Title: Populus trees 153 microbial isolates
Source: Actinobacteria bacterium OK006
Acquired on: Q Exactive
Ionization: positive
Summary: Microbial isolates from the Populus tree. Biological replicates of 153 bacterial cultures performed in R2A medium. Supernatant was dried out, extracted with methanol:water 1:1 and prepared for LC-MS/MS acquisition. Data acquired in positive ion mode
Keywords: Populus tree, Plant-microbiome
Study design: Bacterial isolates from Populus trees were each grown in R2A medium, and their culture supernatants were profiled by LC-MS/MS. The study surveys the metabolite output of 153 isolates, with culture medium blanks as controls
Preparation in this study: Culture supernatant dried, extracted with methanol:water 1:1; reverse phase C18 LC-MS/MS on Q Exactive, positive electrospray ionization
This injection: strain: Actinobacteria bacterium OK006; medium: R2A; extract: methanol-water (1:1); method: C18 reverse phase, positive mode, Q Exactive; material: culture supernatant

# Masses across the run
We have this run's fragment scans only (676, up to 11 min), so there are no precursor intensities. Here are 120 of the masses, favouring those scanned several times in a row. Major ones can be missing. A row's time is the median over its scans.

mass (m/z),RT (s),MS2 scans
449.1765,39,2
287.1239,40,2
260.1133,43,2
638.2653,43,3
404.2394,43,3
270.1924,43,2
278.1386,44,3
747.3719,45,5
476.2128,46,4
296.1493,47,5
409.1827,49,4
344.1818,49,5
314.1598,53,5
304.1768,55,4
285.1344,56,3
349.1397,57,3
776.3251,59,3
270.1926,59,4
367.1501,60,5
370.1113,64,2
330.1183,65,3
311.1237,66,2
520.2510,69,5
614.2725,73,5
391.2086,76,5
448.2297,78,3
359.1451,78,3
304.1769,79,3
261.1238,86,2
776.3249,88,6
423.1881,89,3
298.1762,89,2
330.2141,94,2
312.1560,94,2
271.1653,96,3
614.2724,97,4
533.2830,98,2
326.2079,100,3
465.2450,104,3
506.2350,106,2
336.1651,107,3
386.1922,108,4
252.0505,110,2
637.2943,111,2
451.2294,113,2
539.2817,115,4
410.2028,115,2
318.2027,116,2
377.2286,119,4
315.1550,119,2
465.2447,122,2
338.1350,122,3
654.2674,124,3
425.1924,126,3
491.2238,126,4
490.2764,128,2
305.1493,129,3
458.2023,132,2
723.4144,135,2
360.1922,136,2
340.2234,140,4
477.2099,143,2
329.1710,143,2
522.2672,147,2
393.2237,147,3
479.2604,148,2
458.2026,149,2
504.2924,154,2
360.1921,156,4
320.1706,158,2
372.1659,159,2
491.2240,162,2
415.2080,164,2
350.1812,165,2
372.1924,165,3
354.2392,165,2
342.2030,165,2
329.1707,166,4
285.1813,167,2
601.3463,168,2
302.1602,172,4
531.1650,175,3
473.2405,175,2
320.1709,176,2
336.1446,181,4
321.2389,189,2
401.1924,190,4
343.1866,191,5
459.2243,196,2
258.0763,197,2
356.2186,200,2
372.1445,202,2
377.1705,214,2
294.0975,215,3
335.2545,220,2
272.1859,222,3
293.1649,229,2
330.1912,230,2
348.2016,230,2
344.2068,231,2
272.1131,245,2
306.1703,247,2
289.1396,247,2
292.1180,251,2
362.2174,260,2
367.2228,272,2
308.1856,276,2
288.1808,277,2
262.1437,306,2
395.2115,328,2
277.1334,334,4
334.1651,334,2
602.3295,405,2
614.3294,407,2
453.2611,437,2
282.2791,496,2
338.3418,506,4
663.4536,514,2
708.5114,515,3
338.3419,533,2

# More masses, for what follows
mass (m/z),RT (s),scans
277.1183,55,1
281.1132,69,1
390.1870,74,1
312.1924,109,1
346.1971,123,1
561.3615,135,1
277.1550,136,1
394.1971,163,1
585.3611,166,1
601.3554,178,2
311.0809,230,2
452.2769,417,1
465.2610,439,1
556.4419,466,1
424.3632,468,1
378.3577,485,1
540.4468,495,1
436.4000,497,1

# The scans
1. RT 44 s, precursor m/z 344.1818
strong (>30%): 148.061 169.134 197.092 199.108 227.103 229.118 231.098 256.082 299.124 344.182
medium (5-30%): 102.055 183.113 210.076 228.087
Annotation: [M+H]+ of C15H25N3O6; a weak lead is Pro-Glu-Val, CC(C)C(NC(=O)C(CCC(=O)O)NC(=O)C1CCCN1)C(=O)O or something close to it. Estimated probability 0.52. Class: Carboxylic acids and derivatives.
Annotated peaks: 102.055 = C4H8NO2+ | 148.061 = C5H10NO4+ (loss of C10H16N2O2) | 169.134 = C9H17N2O+ (loss of C6H9NO5) | 183.113 = C9H15N2O2+ (loss of C6H11NO4) | 197.092 = C9H13N2O3+ (loss of C6H13NO3) | 199.108 = C9H15N2O3+ (loss of C6H11NO3) | 210.076 = C10H12NO4+ (loss of C5H14N2O2) | 227.103 = C10H15N2O4+ (loss of C5H11NO2) | 228.087 = C10H14NO5+ (loss of C5H12N2O) | 229.118 = C10H17N2O4+ (loss of C5H9NO2) | 231.098 = C9H15N2O5+ (loss of C6H11NO) | 256.082 = C11H14NO6+ (loss of C4H12N2) | 299.124 = C13H19N2O6+ (loss of C2H7N) | 344.182 = C15H26N3O6+ precursor
Chance of each structure for C15H25N3O6 [M+H]+: Pro-Glu-Val, CC(C)C(NC(=O)C(CCC(=O)O)NC(=O)C1CCCN1)C(=O)O (43%) | not listed (57%)

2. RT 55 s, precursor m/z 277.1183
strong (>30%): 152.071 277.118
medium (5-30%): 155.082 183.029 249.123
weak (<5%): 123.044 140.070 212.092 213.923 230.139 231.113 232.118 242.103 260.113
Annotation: [M+H]+ of C14H16N2O4; probably JS-3, O=C1NC(Cc2ccc(O)c(O)c2)C(=O)N2CCCC12 or a near isomer. Estimated probability 0.71. Class: Carboxylic acids and derivatives.
Annotated peaks: 123.044 = C7H7O2+ (loss of C7H10N2O2) | 140.070 = C7H10NO2+ (loss of C7H7NO2) | 152.071 = C8H10NO2+ (loss of C6H7NO2) | 155.082 = C7H11N2O2+ (loss of C7H6O2) | 212.092 = C10H14NO4+ (loss of C4H3N) | 231.113 = C13H15N2O2+ (loss of CH2O2) | 249.123 = C13H17N2O3+ (loss of CO) | 277.118 = C14H17N2O4+ precursor

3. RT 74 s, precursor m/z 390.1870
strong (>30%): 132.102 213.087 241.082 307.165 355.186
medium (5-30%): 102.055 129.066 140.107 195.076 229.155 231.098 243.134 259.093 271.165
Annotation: [M+H]+ of C16H27N3O8; a weak lead is Glu-Ile-Glu, CCC(C)C(NC(=O)C(N)CCC(=O)O)C(=O)NC(CCC(=O)O)C(=O)O or something close to it. Estimated probability 0.50.
Annotated peaks: 102.055 = C4H8NO2+ | 129.066 = C5H9N2O2+ | 132.102 = C6H14NO2+ | 140.107 = C8H14NO+ | 195.076 = C9H11N2O3+ (loss of C7H17NO5) | 213.087 = C9H13N2O4+ (loss of C7H15NO4) | 229.155 = C11H21N2O3+ (loss of C5H7NO5) | 231.098 = C9H15N2O5+ (loss of C7H13NO3) | 241.082 = C10H13N2O5+ (loss of C6H15NO3) | 243.134 = C11H19N2O4+ (loss of C5H9NO4) | 259.093 = C10H15N2O6+ (loss of C6H13NO2) | 271.165 = C13H23N2O4+ (loss of C3H5NO4)

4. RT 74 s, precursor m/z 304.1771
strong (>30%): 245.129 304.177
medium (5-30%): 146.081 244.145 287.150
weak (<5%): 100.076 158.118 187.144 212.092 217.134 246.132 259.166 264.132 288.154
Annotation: [M+H]+ of C15H21N5O2; a weak lead is N=C(N)NCCCC1NC(=O)C(Cc2ccccc2)NC1=O or something close to it. Estimated probability 0.65. Class: Carboxylic acids and derivatives.
Annotated peaks: 100.076 = C5H10NO+ | 158.118 = C8H16NO2+ (loss of C7H6N4) | 187.144 = C9H19N2O2+ (loss of C6H3N3) | 217.134 = C13H17N2O+ (loss of C2H5N3O) | 244.145 = C14H18N3O+ (loss of CH4N2O) | 245.129 = C14H17N2O2+ (loss of CH5N3) | 287.150 = C15H19N4O2+ (loss of NH3) | 304.177 = C15H22N5O2+ precursor

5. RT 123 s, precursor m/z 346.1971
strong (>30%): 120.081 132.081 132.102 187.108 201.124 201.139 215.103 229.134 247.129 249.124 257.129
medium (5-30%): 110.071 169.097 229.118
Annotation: [M+H]+ of C15H27N3O6; a weak lead is Ile-Asp-Val, CCC(C)C(N)C(=O)NC(CC(=O)O)C(=O)NC(C(=O)O)C(C)C or something close to it. Estimated probability 0.50. Class: Polypeptides.
Annotated peaks: 110.071 = C5H8N3+ | 120.081 = C8H10N+ | 132.081 = C9H10N+ | 132.102 = C6H14NO2+ | 169.097 = C8H13N2O2+ (loss of C7H15NO4) | 187.108 = C8H15N2O3+ (loss of C7H13NO3) | 201.124 = C9H17N2O3+ (loss of C6H11NO3) | 201.139 = C13H17N2+ | 215.103 = C9H15N2O4+ (loss of C6H13NO2) | 229.118 = C10H17N2O4+ (loss of C5H11NO2) | 229.134 = C14H17N2O+ | 247.129 = C10H19N2O5+ (loss of C5H9NO) | 249.124 = C13H17N2O3+ | 257.129 = C15H17N2O2+

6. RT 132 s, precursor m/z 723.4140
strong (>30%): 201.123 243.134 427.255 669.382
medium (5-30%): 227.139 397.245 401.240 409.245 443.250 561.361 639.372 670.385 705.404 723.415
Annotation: [M+H]+ of C31H58N6O13; a weak lead is CC(=O)N(O)CCCCCNC(=O)CCC(=O)N(O)CCCCCNC(=O)CCC(=O)N(O)CCCCCNCC1(O)OC(CO)C(O)C1O or something close to it. Estimated probability 0.52. Class: Organooxygen compounds.
Annotated peaks: 201.123 = C9H17N2O3+ | 227.139 = C11H19N2O3+ | 243.134 = C11H19N2O4+ | 561.361 = C25H49N6O8+ (loss of C6H10O5) | 669.382 = C31H53N6O10+ (loss of 3 H2O) | 705.404 = C31H57N6O12+ (loss of H2O) | 723.415 = C31H59N6O13+ precursor
Chance of each structure for C31H58N6O13 [M+H]+: CC(=O)N(O)CCCCCNC(=O)CCC(=O)N(O)CCCCCNC(=O)CCC(=O)N(O)CCCCCNCC1(O)OC(CO)C(O)C1O (39%) | not listed (61%)

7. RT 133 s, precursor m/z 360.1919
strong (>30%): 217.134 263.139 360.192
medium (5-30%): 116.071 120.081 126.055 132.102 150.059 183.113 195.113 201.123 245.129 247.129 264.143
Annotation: [M+H]+ of C19H25N3O4; a weak lead is Pro-Pro-Phe, O=C(O)C(Cc1ccccc1)NC(=O)C1CCCN1C(=O)C1CCCN1 or something close to it. Estimated probability 0.54. Class: Polypeptides.
Annotated peaks: 116.071 = C5H10NO2+ | 120.081 = C8H10N+ | 126.055 = C6H8NO2+ | 132.102 = C6H14NO2+ | 183.113 = C9H15N2O2+ (loss of C10H11NO2) | 195.113 = C10H15N2O2+ (loss of C9H11NO2) | 201.123 = C9H17N2O3+ (loss of C10H9NO) | 217.134 = C13H17N2O+ (loss of C6H9NO3) | 245.129 = C14H17N2O2+ (loss of C5H9NO2) | 263.139 = C14H19N2O3+ (loss of C5H7NO) | 360.192 = C19H26N3O4+ precursor

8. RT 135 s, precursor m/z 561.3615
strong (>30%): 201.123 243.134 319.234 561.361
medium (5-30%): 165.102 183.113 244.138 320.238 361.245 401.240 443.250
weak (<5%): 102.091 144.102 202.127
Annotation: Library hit: deferoxamine; C25H48N6O8; [M+H]+; CC(=O)N(O)CCCCCNC(=O)CCC(=O)N(O)CCCCCNC(=O)CCC(=O)N(O)CCCCCN. Compound class: Organic acids and derivatives > Carboxylic acids and derivatives.
Annotated peaks: 102.091 = C5H12NO+ | 144.102 = C7H14NO2+ from *CCCCCN(O)C(C)=O | 165.102 = C9H13N2O+ | 183.113 = C9H15N2O2+ | 201.123 = C9H17N2O3+ | 243.134 = C11H19N2O4+ from *C(=O)CCC(=O)NCCCCCN(O)C(C)=O | 319.234 = C14H31N4O4+ from *N(O)CCCCCNC(=O)CCC(=O)N(O)CCCCCN | 361.245 = C16H33N4O5+ | 401.240 = C18H33N4O6+ (loss of C7H16N2O2) | 443.250 = C20H35N4O7+ (loss of C5H14N2O) | 561.361 = C25H49N6O8+ precursor

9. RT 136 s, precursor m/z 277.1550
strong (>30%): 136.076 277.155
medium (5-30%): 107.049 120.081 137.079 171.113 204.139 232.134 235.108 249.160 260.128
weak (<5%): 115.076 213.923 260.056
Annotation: [M+H]+ of C15H20N2O3; a weak lead is Cyclo(Tyr-Leu), CC(C)CC1NC(=O)C(Cc2ccc(O)cc2)NC1=O or something close to it. Estimated probability 0.50. Class: Carboxylic acids and derivatives.
Annotated peaks: 107.049 = C7H7O+ (loss of C8H14N2O2) | 115.076 = C6H11O2+ (loss of C9H10N2O) | 120.081 = C8H10N+ (loss of C7H11NO3) | 136.076 = C8H10NO+ (loss of C7H11NO2) | 171.113 = C8H15N2O2+ (loss of C7H6O) | 204.139 = C13H18NO+ (loss of C2H3NO2) | 232.134 = C14H18NO2+ (loss of CH3NO) | 235.108 = C12H15N2O3+ (loss of C3H6) | 249.160 = C14H21N2O2+ (loss of CO) | 260.128 = C15H18NO3+ (loss of NH3) | 277.155 = C15H21N2O3+ precursor

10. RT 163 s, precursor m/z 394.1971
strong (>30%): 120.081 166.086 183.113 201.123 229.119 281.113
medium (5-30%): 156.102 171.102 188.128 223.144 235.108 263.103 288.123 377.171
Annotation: [M+H]+ of C19H27N3O6; a weak lead is Leu-Asp-Phe, CC(C)CC(N)C(=O)NC(CC(=O)O)C(=O)NC(Cc1ccccc1)C(=O)O or something close to it. Estimated probability 0.50.
Annotated peaks: 120.081 = C8H10N+ | 156.102 = C8H14NO2+ | 166.086 = C9H12NO2+ | 171.102 = C9H15O3+ | 183.113 = C9H15N2O2+ | 188.128 = C9H18NO3+ | 201.123 = C9H17N2O3+ (loss of C10H11NO3) | 223.144 = C12H19N2O2+ (loss of C7H9NO4) | 229.119 = C10H17N2O4+ (loss of C9H11NO2) | 235.108 = C12H15N2O3+ (loss of C7H13NO3) | 263.103 = C13H15N2O4+ (loss of C6H13NO2) | 281.113 = C13H17N2O5+ (loss of C6H11NO) | 288.123 = C16H18NO4+ (loss of C3H10N2O2) | 377.171 = C19H25N2O6+ (loss of NH3)

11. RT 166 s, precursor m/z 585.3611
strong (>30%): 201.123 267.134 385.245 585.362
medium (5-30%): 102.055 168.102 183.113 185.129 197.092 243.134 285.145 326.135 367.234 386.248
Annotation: Level 3: C27H48N6O8 | [M+H]+ | dehydroxynocardamine or isomer | C1CC(=O)NCCCCCN(O)C(=O)CCC(=O)NCCCCCN(O)C(=O)CCC(=O)NCCCCCNC1=O. Belongs to Phenylpropanoids and polyketides > Macrolactams.
Annotated peaks: 168.102 = C9H14NO2+ | 183.113 = C9H15N2O2+ | 185.129 = C9H17N2O2+ | 201.123 = C9H17N2O3+ | 267.134 = C13H19N2O4+ | 285.145 = C13H21N2O5+ | 385.245 = C18H33N4O5+ | 585.362 = C27H49N6O8+ precursor

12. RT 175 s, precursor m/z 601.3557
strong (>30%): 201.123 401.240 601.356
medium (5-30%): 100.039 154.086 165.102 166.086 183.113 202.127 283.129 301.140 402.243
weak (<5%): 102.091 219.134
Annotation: deferrioxamine E, C27H48N6O9, [M+H]+, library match (level 2). SMILES O=C1CCC(=O)N(O)CCCCCNC(=O)CCC(=O)N(O)CCCCCNC(=O)CCC(=O)N(O)CCCCCN1. Compound class: Macrolactams.
Annotated peaks: 100.039 = C4H6NO2+ | 102.091 = C5H12NO+ | 154.086 = C8H12NO2+ | 165.102 = C9H13N2O+ | 166.086 = C9H12NO2+ | 183.113 = C9H15N2O2+ | 201.123 = C9H17N2O3+ | 219.134 = C9H19N2O4+ | 283.129 = C13H19N2O5+ | 301.140 = C13H21N2O6+ | 401.240 = C18H33N4O6+ | 601.356 = C27H49N6O9+ precursor

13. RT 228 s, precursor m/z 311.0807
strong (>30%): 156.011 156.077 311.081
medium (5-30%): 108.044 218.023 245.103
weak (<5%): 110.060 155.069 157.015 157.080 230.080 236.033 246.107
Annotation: [M+H]+ of Sulfadimethoxine (C12H14N4O4S); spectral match. COc1cc(NS(=O)(=O)c2ccc(N)cc2)nc(OC)n1. (Benzenoids / Benzene and substituted derivatives).
Annotated peaks: 108.044 = C6H6NO+ | 156.011 = C6H6NO2S+ from *S(=O)(=O)c1ccc(N)cc1 | 156.077 = C6H10N3O2+ from *Nc1cc(OC)nc(OC)n1 | 218.023 = C6H8N3O4S+ from *S(=O)(=O)Nc1cc(OC)nc(OC)n1 | 245.103 = C12H13N4O2+ (loss of H2O2S) | 311.081 = C12H15N4O4S+ precursor

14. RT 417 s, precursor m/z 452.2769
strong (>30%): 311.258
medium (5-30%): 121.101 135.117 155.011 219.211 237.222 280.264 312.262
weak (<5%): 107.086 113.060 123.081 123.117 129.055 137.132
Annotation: [M+H]+ of LPE 16:1, C21H42NO7P (rule-based lipid annotation).
Annotated peaks: 121.101 = C9H13+ | 129.055 = C6H9O3+ | 135.117 = C10H15+ | 155.011 = C3H8O5P+ | 219.211 = C16H27+ | 237.222 = C16H29O+ | 280.264 = C18H34NO+ (loss of C3H9O6P) | 311.258 = C19H35O3+ (loss of C2H8NO4P)

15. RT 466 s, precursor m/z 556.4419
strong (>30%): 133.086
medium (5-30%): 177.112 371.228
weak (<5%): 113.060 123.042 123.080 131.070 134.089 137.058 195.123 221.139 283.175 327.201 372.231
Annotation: [M+NH4]+ of C28H58O9; a weak lead is Octaethylene glycol monododecyl ether, CCCCCCCCCCCCOCCOCCOCCOCCOCCOCCOCCOCCO or something close to it. Estimated probability 0.68. Class: Organooxygen compounds.
Annotated peaks: 133.086 = C6H13O3+ | 177.112 = C8H17O4+ | 283.175 = C12H27O7+ | 327.201 = C14H31O8+ | 371.228 = C16H35O9+ (loss of C12H27N)

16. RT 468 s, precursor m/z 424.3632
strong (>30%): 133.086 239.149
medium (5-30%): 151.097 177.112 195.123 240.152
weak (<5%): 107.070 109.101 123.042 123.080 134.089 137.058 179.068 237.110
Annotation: [M+NH4]+ of C22H46O6; probably Laureth-5, CCCCCCCCCCCCOCCOCCOCCOCCOCCO or a near isomer. Estimated probability 0.79. Class: Organooxygen compounds.
Annotated peaks: 151.097 = C6H15O4+ | 195.123 = C8H19O5+ | 239.149 = C10H23O6+ (loss of C12H27N)
Chance of each structure for C22H46O6 [M+NH4]+: Laureth-5, CCCCCCCCCCCCOCCOCCOCCOCCOCCO (44%) | CCCCCCCCCCC(C)OCCOCCOCCOCCOCCO (17%) | CCCCCCCCCC(CC)OCCOCCOCCOCCOCCO (4%) | CCCCCCCC(CCCC)OCCOCCOCCOCCOCCO (3%) | not listed (32%)

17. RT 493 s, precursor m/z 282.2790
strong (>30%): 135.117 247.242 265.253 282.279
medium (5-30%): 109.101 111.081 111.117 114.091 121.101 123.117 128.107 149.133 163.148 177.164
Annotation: Tentatively the lipid FA 18:1 amide (C18H35NO, [M+H]+). Estimated probability 0.52.
Annotated peaks: 109.101 = C8H13+ (loss of C10H23NO) | 111.081 = C7H11O+ (loss of C11H25N) | 111.117 = C8H15+ (loss of C10H21NO) | 114.091 = C6H12NO+ (loss of C12H24) | 121.101 = C9H13+ | 123.117 = C9H15+ (loss of C9H21NO) | 128.107 = C7H14NO+ (loss of C11H22) | 135.117 = C10H15+ | 149.133 = C11H17+ | 247.242 = C18H31+ (loss of H2O + NH3) | 265.253 = C18H33O+ (loss of NH3) | 282.279 = C18H36NO+ precursor

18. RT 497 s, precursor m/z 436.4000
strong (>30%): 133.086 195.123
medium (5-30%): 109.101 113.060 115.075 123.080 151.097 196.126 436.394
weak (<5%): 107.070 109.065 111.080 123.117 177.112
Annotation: [M+NH4]+ of C24H50O5; a weak lead is 2-[2-[2-(2-hexadecoxyethoxy)ethoxy]ethoxy]ethanol, CCCCCCCCCCCCCCCCOCCOCCOCCOCCO or something close to it. Estimated probability 0.69. Class: Organooxygen compounds.
Annotated peaks: 107.070 = C4H11O3+ | 109.101 = C8H13+ | 111.080 = C7H11O+ | 113.060 = C6H9O2+ | 115.075 = C6H11O2+ | 123.080 = C8H11O+ | 151.097 = C6H15O4+ | 195.123 = C8H19O5+

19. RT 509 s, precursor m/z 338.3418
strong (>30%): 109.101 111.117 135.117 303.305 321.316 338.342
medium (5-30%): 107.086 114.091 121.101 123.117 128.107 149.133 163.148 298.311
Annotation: Tentative: FA 22:1 amide (C22H43NO, [M+H]+). Class: fatty acid amide.
Annotated peaks: 109.101 = C8H13+ | 111.117 = C8H15+ | 114.091 = C6H12NO+ | 121.101 = C9H13+ | 123.117 = C9H15+ | 128.107 = C7H14NO+ | 135.117 = C10H15+ | 149.133 = C11H17+ | 163.148 = C12H19+ | 303.305 = C22H39+ (loss of H2O + NH3) | 321.316 = C22H41O+ (loss of NH3) | 338.342 = C22H44NO+ precursor

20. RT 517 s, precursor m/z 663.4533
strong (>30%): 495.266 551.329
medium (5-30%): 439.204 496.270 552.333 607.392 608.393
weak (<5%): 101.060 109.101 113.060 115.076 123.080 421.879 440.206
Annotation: [M+H]+ of C42H63O4P, probably Tris(2,4-di-tert-butylphenyl)phosphate, CC(C)(C)c1ccc(OP(=O)(Oc2ccc(C(C)(C)C)cc2C(C)(C)C)Oc2ccc(C(C)(C)C)cc2C(C)(C)C)c(C(C)(C)C)c1. Estimated probability 0.83. Class: Organic phosphoric acids and derivatives.
Annotated peaks: 439.204 = C26H32O4P+ | 495.266 = C30H40O4P+ (loss of C12H24) | 551.329 = C34H48O4P+ (loss of C8H16) | 607.392 = C38H56O4P+ (loss of C4H8)
Chance of each structure for C42H63O4P [M+H]+: Tris(2,4-di-tert-butylphenyl)phosphate, CC(C)(C)c1ccc(OP(=O)(Oc2ccc(C(C)(C)C)cc2C(C)(C)C)Oc2ccc(C(C)(C)C)cc2C(C)(C)C)c(C(C)(C)C)c1 (83%) | not listed (17%)

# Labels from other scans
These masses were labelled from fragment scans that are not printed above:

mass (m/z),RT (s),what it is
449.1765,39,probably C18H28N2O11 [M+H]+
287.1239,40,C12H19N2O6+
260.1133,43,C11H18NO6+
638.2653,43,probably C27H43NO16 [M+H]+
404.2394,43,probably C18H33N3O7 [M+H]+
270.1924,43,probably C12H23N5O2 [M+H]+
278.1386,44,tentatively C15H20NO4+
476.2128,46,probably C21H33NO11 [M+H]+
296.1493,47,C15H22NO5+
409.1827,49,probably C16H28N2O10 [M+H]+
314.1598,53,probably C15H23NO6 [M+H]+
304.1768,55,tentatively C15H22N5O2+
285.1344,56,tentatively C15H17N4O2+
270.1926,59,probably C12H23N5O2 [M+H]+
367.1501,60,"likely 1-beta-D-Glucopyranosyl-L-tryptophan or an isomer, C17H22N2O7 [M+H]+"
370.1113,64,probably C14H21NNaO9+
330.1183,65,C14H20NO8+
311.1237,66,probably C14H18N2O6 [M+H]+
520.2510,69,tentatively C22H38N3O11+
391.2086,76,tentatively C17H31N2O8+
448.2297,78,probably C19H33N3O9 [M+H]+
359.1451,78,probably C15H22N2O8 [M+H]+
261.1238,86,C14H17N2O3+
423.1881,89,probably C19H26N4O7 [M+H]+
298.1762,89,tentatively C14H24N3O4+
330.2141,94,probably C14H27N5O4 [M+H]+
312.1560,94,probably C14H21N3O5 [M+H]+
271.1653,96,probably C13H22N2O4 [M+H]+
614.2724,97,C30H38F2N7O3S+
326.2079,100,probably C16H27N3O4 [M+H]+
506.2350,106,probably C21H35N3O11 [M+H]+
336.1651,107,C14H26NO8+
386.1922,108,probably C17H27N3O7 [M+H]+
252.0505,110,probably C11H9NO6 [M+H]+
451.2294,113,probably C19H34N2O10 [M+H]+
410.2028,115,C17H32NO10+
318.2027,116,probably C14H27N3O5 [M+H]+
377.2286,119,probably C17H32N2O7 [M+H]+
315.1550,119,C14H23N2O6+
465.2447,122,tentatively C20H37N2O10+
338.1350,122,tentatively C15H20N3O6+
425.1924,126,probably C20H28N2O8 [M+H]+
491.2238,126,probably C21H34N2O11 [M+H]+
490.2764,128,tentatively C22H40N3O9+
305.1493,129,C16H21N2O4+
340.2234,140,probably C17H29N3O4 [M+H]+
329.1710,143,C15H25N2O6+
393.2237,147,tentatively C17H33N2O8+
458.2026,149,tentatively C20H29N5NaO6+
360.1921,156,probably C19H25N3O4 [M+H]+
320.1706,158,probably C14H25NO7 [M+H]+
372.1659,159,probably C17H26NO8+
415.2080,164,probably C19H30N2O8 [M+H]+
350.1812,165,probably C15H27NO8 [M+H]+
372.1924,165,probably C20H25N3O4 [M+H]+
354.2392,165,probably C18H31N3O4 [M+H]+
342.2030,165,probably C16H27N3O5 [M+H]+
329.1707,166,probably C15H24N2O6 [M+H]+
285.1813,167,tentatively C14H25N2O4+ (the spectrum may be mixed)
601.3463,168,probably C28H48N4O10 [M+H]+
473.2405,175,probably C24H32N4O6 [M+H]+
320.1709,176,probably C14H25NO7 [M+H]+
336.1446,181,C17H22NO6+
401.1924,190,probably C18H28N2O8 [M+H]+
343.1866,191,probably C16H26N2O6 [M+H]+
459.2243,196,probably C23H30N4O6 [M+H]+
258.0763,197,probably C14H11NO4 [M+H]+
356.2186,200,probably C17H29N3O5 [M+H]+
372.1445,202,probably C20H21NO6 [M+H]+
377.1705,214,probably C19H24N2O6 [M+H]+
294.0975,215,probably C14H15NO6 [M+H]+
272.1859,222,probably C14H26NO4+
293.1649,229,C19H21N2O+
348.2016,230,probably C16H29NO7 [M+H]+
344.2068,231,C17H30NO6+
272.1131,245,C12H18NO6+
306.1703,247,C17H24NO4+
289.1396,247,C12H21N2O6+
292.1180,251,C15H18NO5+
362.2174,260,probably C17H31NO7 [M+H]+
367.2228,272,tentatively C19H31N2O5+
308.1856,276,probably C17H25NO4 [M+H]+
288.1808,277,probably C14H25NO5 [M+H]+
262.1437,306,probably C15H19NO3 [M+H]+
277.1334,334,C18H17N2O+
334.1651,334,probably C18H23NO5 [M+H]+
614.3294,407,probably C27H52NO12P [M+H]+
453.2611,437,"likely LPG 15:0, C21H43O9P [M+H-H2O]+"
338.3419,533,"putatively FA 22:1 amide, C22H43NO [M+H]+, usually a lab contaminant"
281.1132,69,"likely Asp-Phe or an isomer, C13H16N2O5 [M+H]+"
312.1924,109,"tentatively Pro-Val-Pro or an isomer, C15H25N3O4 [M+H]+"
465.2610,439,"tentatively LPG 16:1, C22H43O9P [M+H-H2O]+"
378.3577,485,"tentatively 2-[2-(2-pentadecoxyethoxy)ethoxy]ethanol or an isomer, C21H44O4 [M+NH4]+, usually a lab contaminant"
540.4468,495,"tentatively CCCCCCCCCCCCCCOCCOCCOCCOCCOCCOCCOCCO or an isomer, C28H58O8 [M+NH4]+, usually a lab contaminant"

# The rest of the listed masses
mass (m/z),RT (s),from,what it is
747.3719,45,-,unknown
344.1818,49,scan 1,"tentatively Pro-Glu-Val or an isomer, C15H25N3O6 [M+H]+"
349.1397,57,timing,probably [M+H-H2O]+ of the molecule that gives 367.1501 (likely 1-beta-D-Glucopyranosyl-L-tryptophan or an isomer)
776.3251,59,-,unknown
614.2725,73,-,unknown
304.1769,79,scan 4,"tentatively N=C(N)NCCCC1NC(=O)C(Cc2ccccc2)NC1=O or an isomer, C15H21N5O2 [M+H]+"
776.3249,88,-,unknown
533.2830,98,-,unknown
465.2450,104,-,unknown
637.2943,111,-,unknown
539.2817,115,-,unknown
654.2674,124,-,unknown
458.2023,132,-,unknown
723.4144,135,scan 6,"tentatively CC(=O)N(O)CCCCCNC(=O)CCC(=O)N(O)CCCCCNC(=O)CCC(=O)N(O)CCCCCNCC1(O)OC(CO)C(O)C1O or an isomer, C31H58N6O13 [M+H]+"
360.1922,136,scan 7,"tentatively Pro-Pro-Phe or an isomer, C19H25N3O4 [M+H]+"
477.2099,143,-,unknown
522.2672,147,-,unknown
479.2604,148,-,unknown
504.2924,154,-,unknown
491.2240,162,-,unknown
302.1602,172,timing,probably [M+H-H2O]+ of the molecule that gives 320.1709 (C14H25NO7)
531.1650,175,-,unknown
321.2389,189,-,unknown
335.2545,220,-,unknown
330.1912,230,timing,probably [M+H-H2O]+ of the molecule that gives 348.2016 (C16H29NO7)
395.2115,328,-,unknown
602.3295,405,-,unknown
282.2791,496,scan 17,"tentatively FA 18:1 amide, C18H35NO [M+H]+, usually a lab contaminant"
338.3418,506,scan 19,"tentatively FA 22:1 amide or an isomer, C22H43NO [M+H]+, usually a lab contaminant"
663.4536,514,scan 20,"likely Tris(2,4-di-tert-butylphenyl)phosphate, C42H63O4P [M+H]+, usually a lab contaminant"
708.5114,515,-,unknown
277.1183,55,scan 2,"likely JS-3 or an isomer, C14H16N2O4 [M+H]+"
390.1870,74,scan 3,"tentatively Glu-Ile-Glu or an isomer, C16H27N3O8 [M+H]+"
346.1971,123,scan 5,"tentatively Ile-Asp-Val or an isomer, C15H27N3O6 [M+H]+"
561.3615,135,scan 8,"putatively deferoxamine, C25H48N6O8 [M+H]+"
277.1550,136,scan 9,"tentatively Cyclo(Tyr-Leu) or an isomer, C15H20N2O3 [M+H]+"
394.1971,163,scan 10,"tentatively Leu-Asp-Phe or an isomer, C19H27N3O6 [M+H]+"
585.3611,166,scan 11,"tentatively dehydroxynocardamine or an isomer, C27H48N6O8 [M+H]+"
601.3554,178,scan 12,"putatively deferrioxamine E, C27H48N6O9 [M+H]+"
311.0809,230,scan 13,"putatively Sulfadimethoxine, C12H14N4O4S [M+H]+, often an added standard"
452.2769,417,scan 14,"LPE 16:1, C21H42NO7P [M+H]+"
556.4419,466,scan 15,"tentatively Octaethylene glycol monododecyl ether or an isomer, C28H58O9 [M+NH4]+, usually a lab contaminant"
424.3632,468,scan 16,"likely Laureth-5 or an isomer, C22H46O6 [M+NH4]+, usually a lab contaminant"
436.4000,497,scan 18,"tentatively 2-[2-[2-(2-hexadecoxyethoxy)ethoxy]ethoxy]ethanol or an isomer, C24H50O5 [M+NH4]+, usually a lab contaminant"

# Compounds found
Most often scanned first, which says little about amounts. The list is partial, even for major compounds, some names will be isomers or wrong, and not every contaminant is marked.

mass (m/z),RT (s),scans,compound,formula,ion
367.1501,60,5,likely 1-beta-D-Glucopyranosyl-L-tryptophan or an isomer,C17H22N2O7,[M+H]+
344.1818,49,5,tentatively Pro-Glu-Val or an isomer,C15H25N3O6,[M+H]+
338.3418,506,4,"tentatively FA 22:1 amide or an isomer, usually a lab contaminant",C22H43NO,[M+H]+
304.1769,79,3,tentatively N=C(N)NCCCC1NC(=O)C(Cc2ccccc2)NC1=O or an isomer,C15H21N5O2,[M+H]+
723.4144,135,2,tentatively CC(=O)N(O)CCCCCNC(=O)CCC(=O)N(O)CCCCCNC(=O)CCC(=O)N(O)CCCCCNCC1(O)OC(CO)C(O)C1O or an isomer,C31H58N6O13,[M+H]+
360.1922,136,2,tentatively Pro-Pro-Phe or an isomer,C19H25N3O4,[M+H]+
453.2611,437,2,likely LPG 15:0,C21H43O9P,[M+H-H2O]+
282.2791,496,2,"tentatively FA 18:1 amide, usually a lab contaminant",C18H35NO,[M+H]+
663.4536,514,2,"likely Tris(2,4-di-tert-butylphenyl)phosphate, usually a lab contaminant",C42H63O4P,[M+H]+
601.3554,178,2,putatively deferrioxamine E,C27H48N6O9,[M+H]+
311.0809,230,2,"putatively Sulfadimethoxine, often an added standard",C12H14N4O4S,[M+H]+
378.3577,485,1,"tentatively 2-[2-(2-pentadecoxyethoxy)ethoxy]ethanol or an isomer, usually a lab contaminant",C21H44O4,[M+NH4]+
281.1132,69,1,likely Asp-Phe or an isomer,C13H16N2O5,[M+H]+
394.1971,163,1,tentatively Leu-Asp-Phe or an isomer,C19H27N3O6,[M+H]+
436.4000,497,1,"tentatively 2-[2-[2-(2-hexadecoxyethoxy)ethoxy]ethoxy]ethanol or an isomer, usually a lab contaminant",C24H50O5,[M+NH4]+
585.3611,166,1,tentatively dehydroxynocardamine or an isomer,C27H48N6O8,[M+H]+
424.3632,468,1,"likely Laureth-5 or an isomer, usually a lab contaminant",C22H46O6,[M+NH4]+
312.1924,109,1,tentatively Pro-Val-Pro or an isomer,C15H25N3O4,[M+H]+
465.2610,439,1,tentatively LPG 16:1,C22H43O9P,[M+H-H2O]+
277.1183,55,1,likely JS-3 or an isomer,C14H16N2O4,[M+H]+
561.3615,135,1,putatively deferoxamine,C25H48N6O8,[M+H]+
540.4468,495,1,"tentatively CCCCCCCCCCCCCCOCCOCCOCCOCCOCCOCCOCCO or an isomer, usually a lab contaminant",C28H58O8,[M+NH4]+
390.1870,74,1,tentatively Glu-Ile-Glu or an isomer,C16H27N3O8,[M+H]+
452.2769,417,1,LPE 16:1,C21H42NO7P,[M+H]+
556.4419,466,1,"tentatively Octaethylene glycol monododecyl ether or an isomer, usually a lab contaminant",C28H58O9,[M+NH4]+
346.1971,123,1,tentatively Ile-Asp-Val or an isomer,C15H27N3O6,[M+H]+
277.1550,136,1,tentatively Cyclo(Tyr-Leu) or an isomer,C15H20N2O3,[M+H]+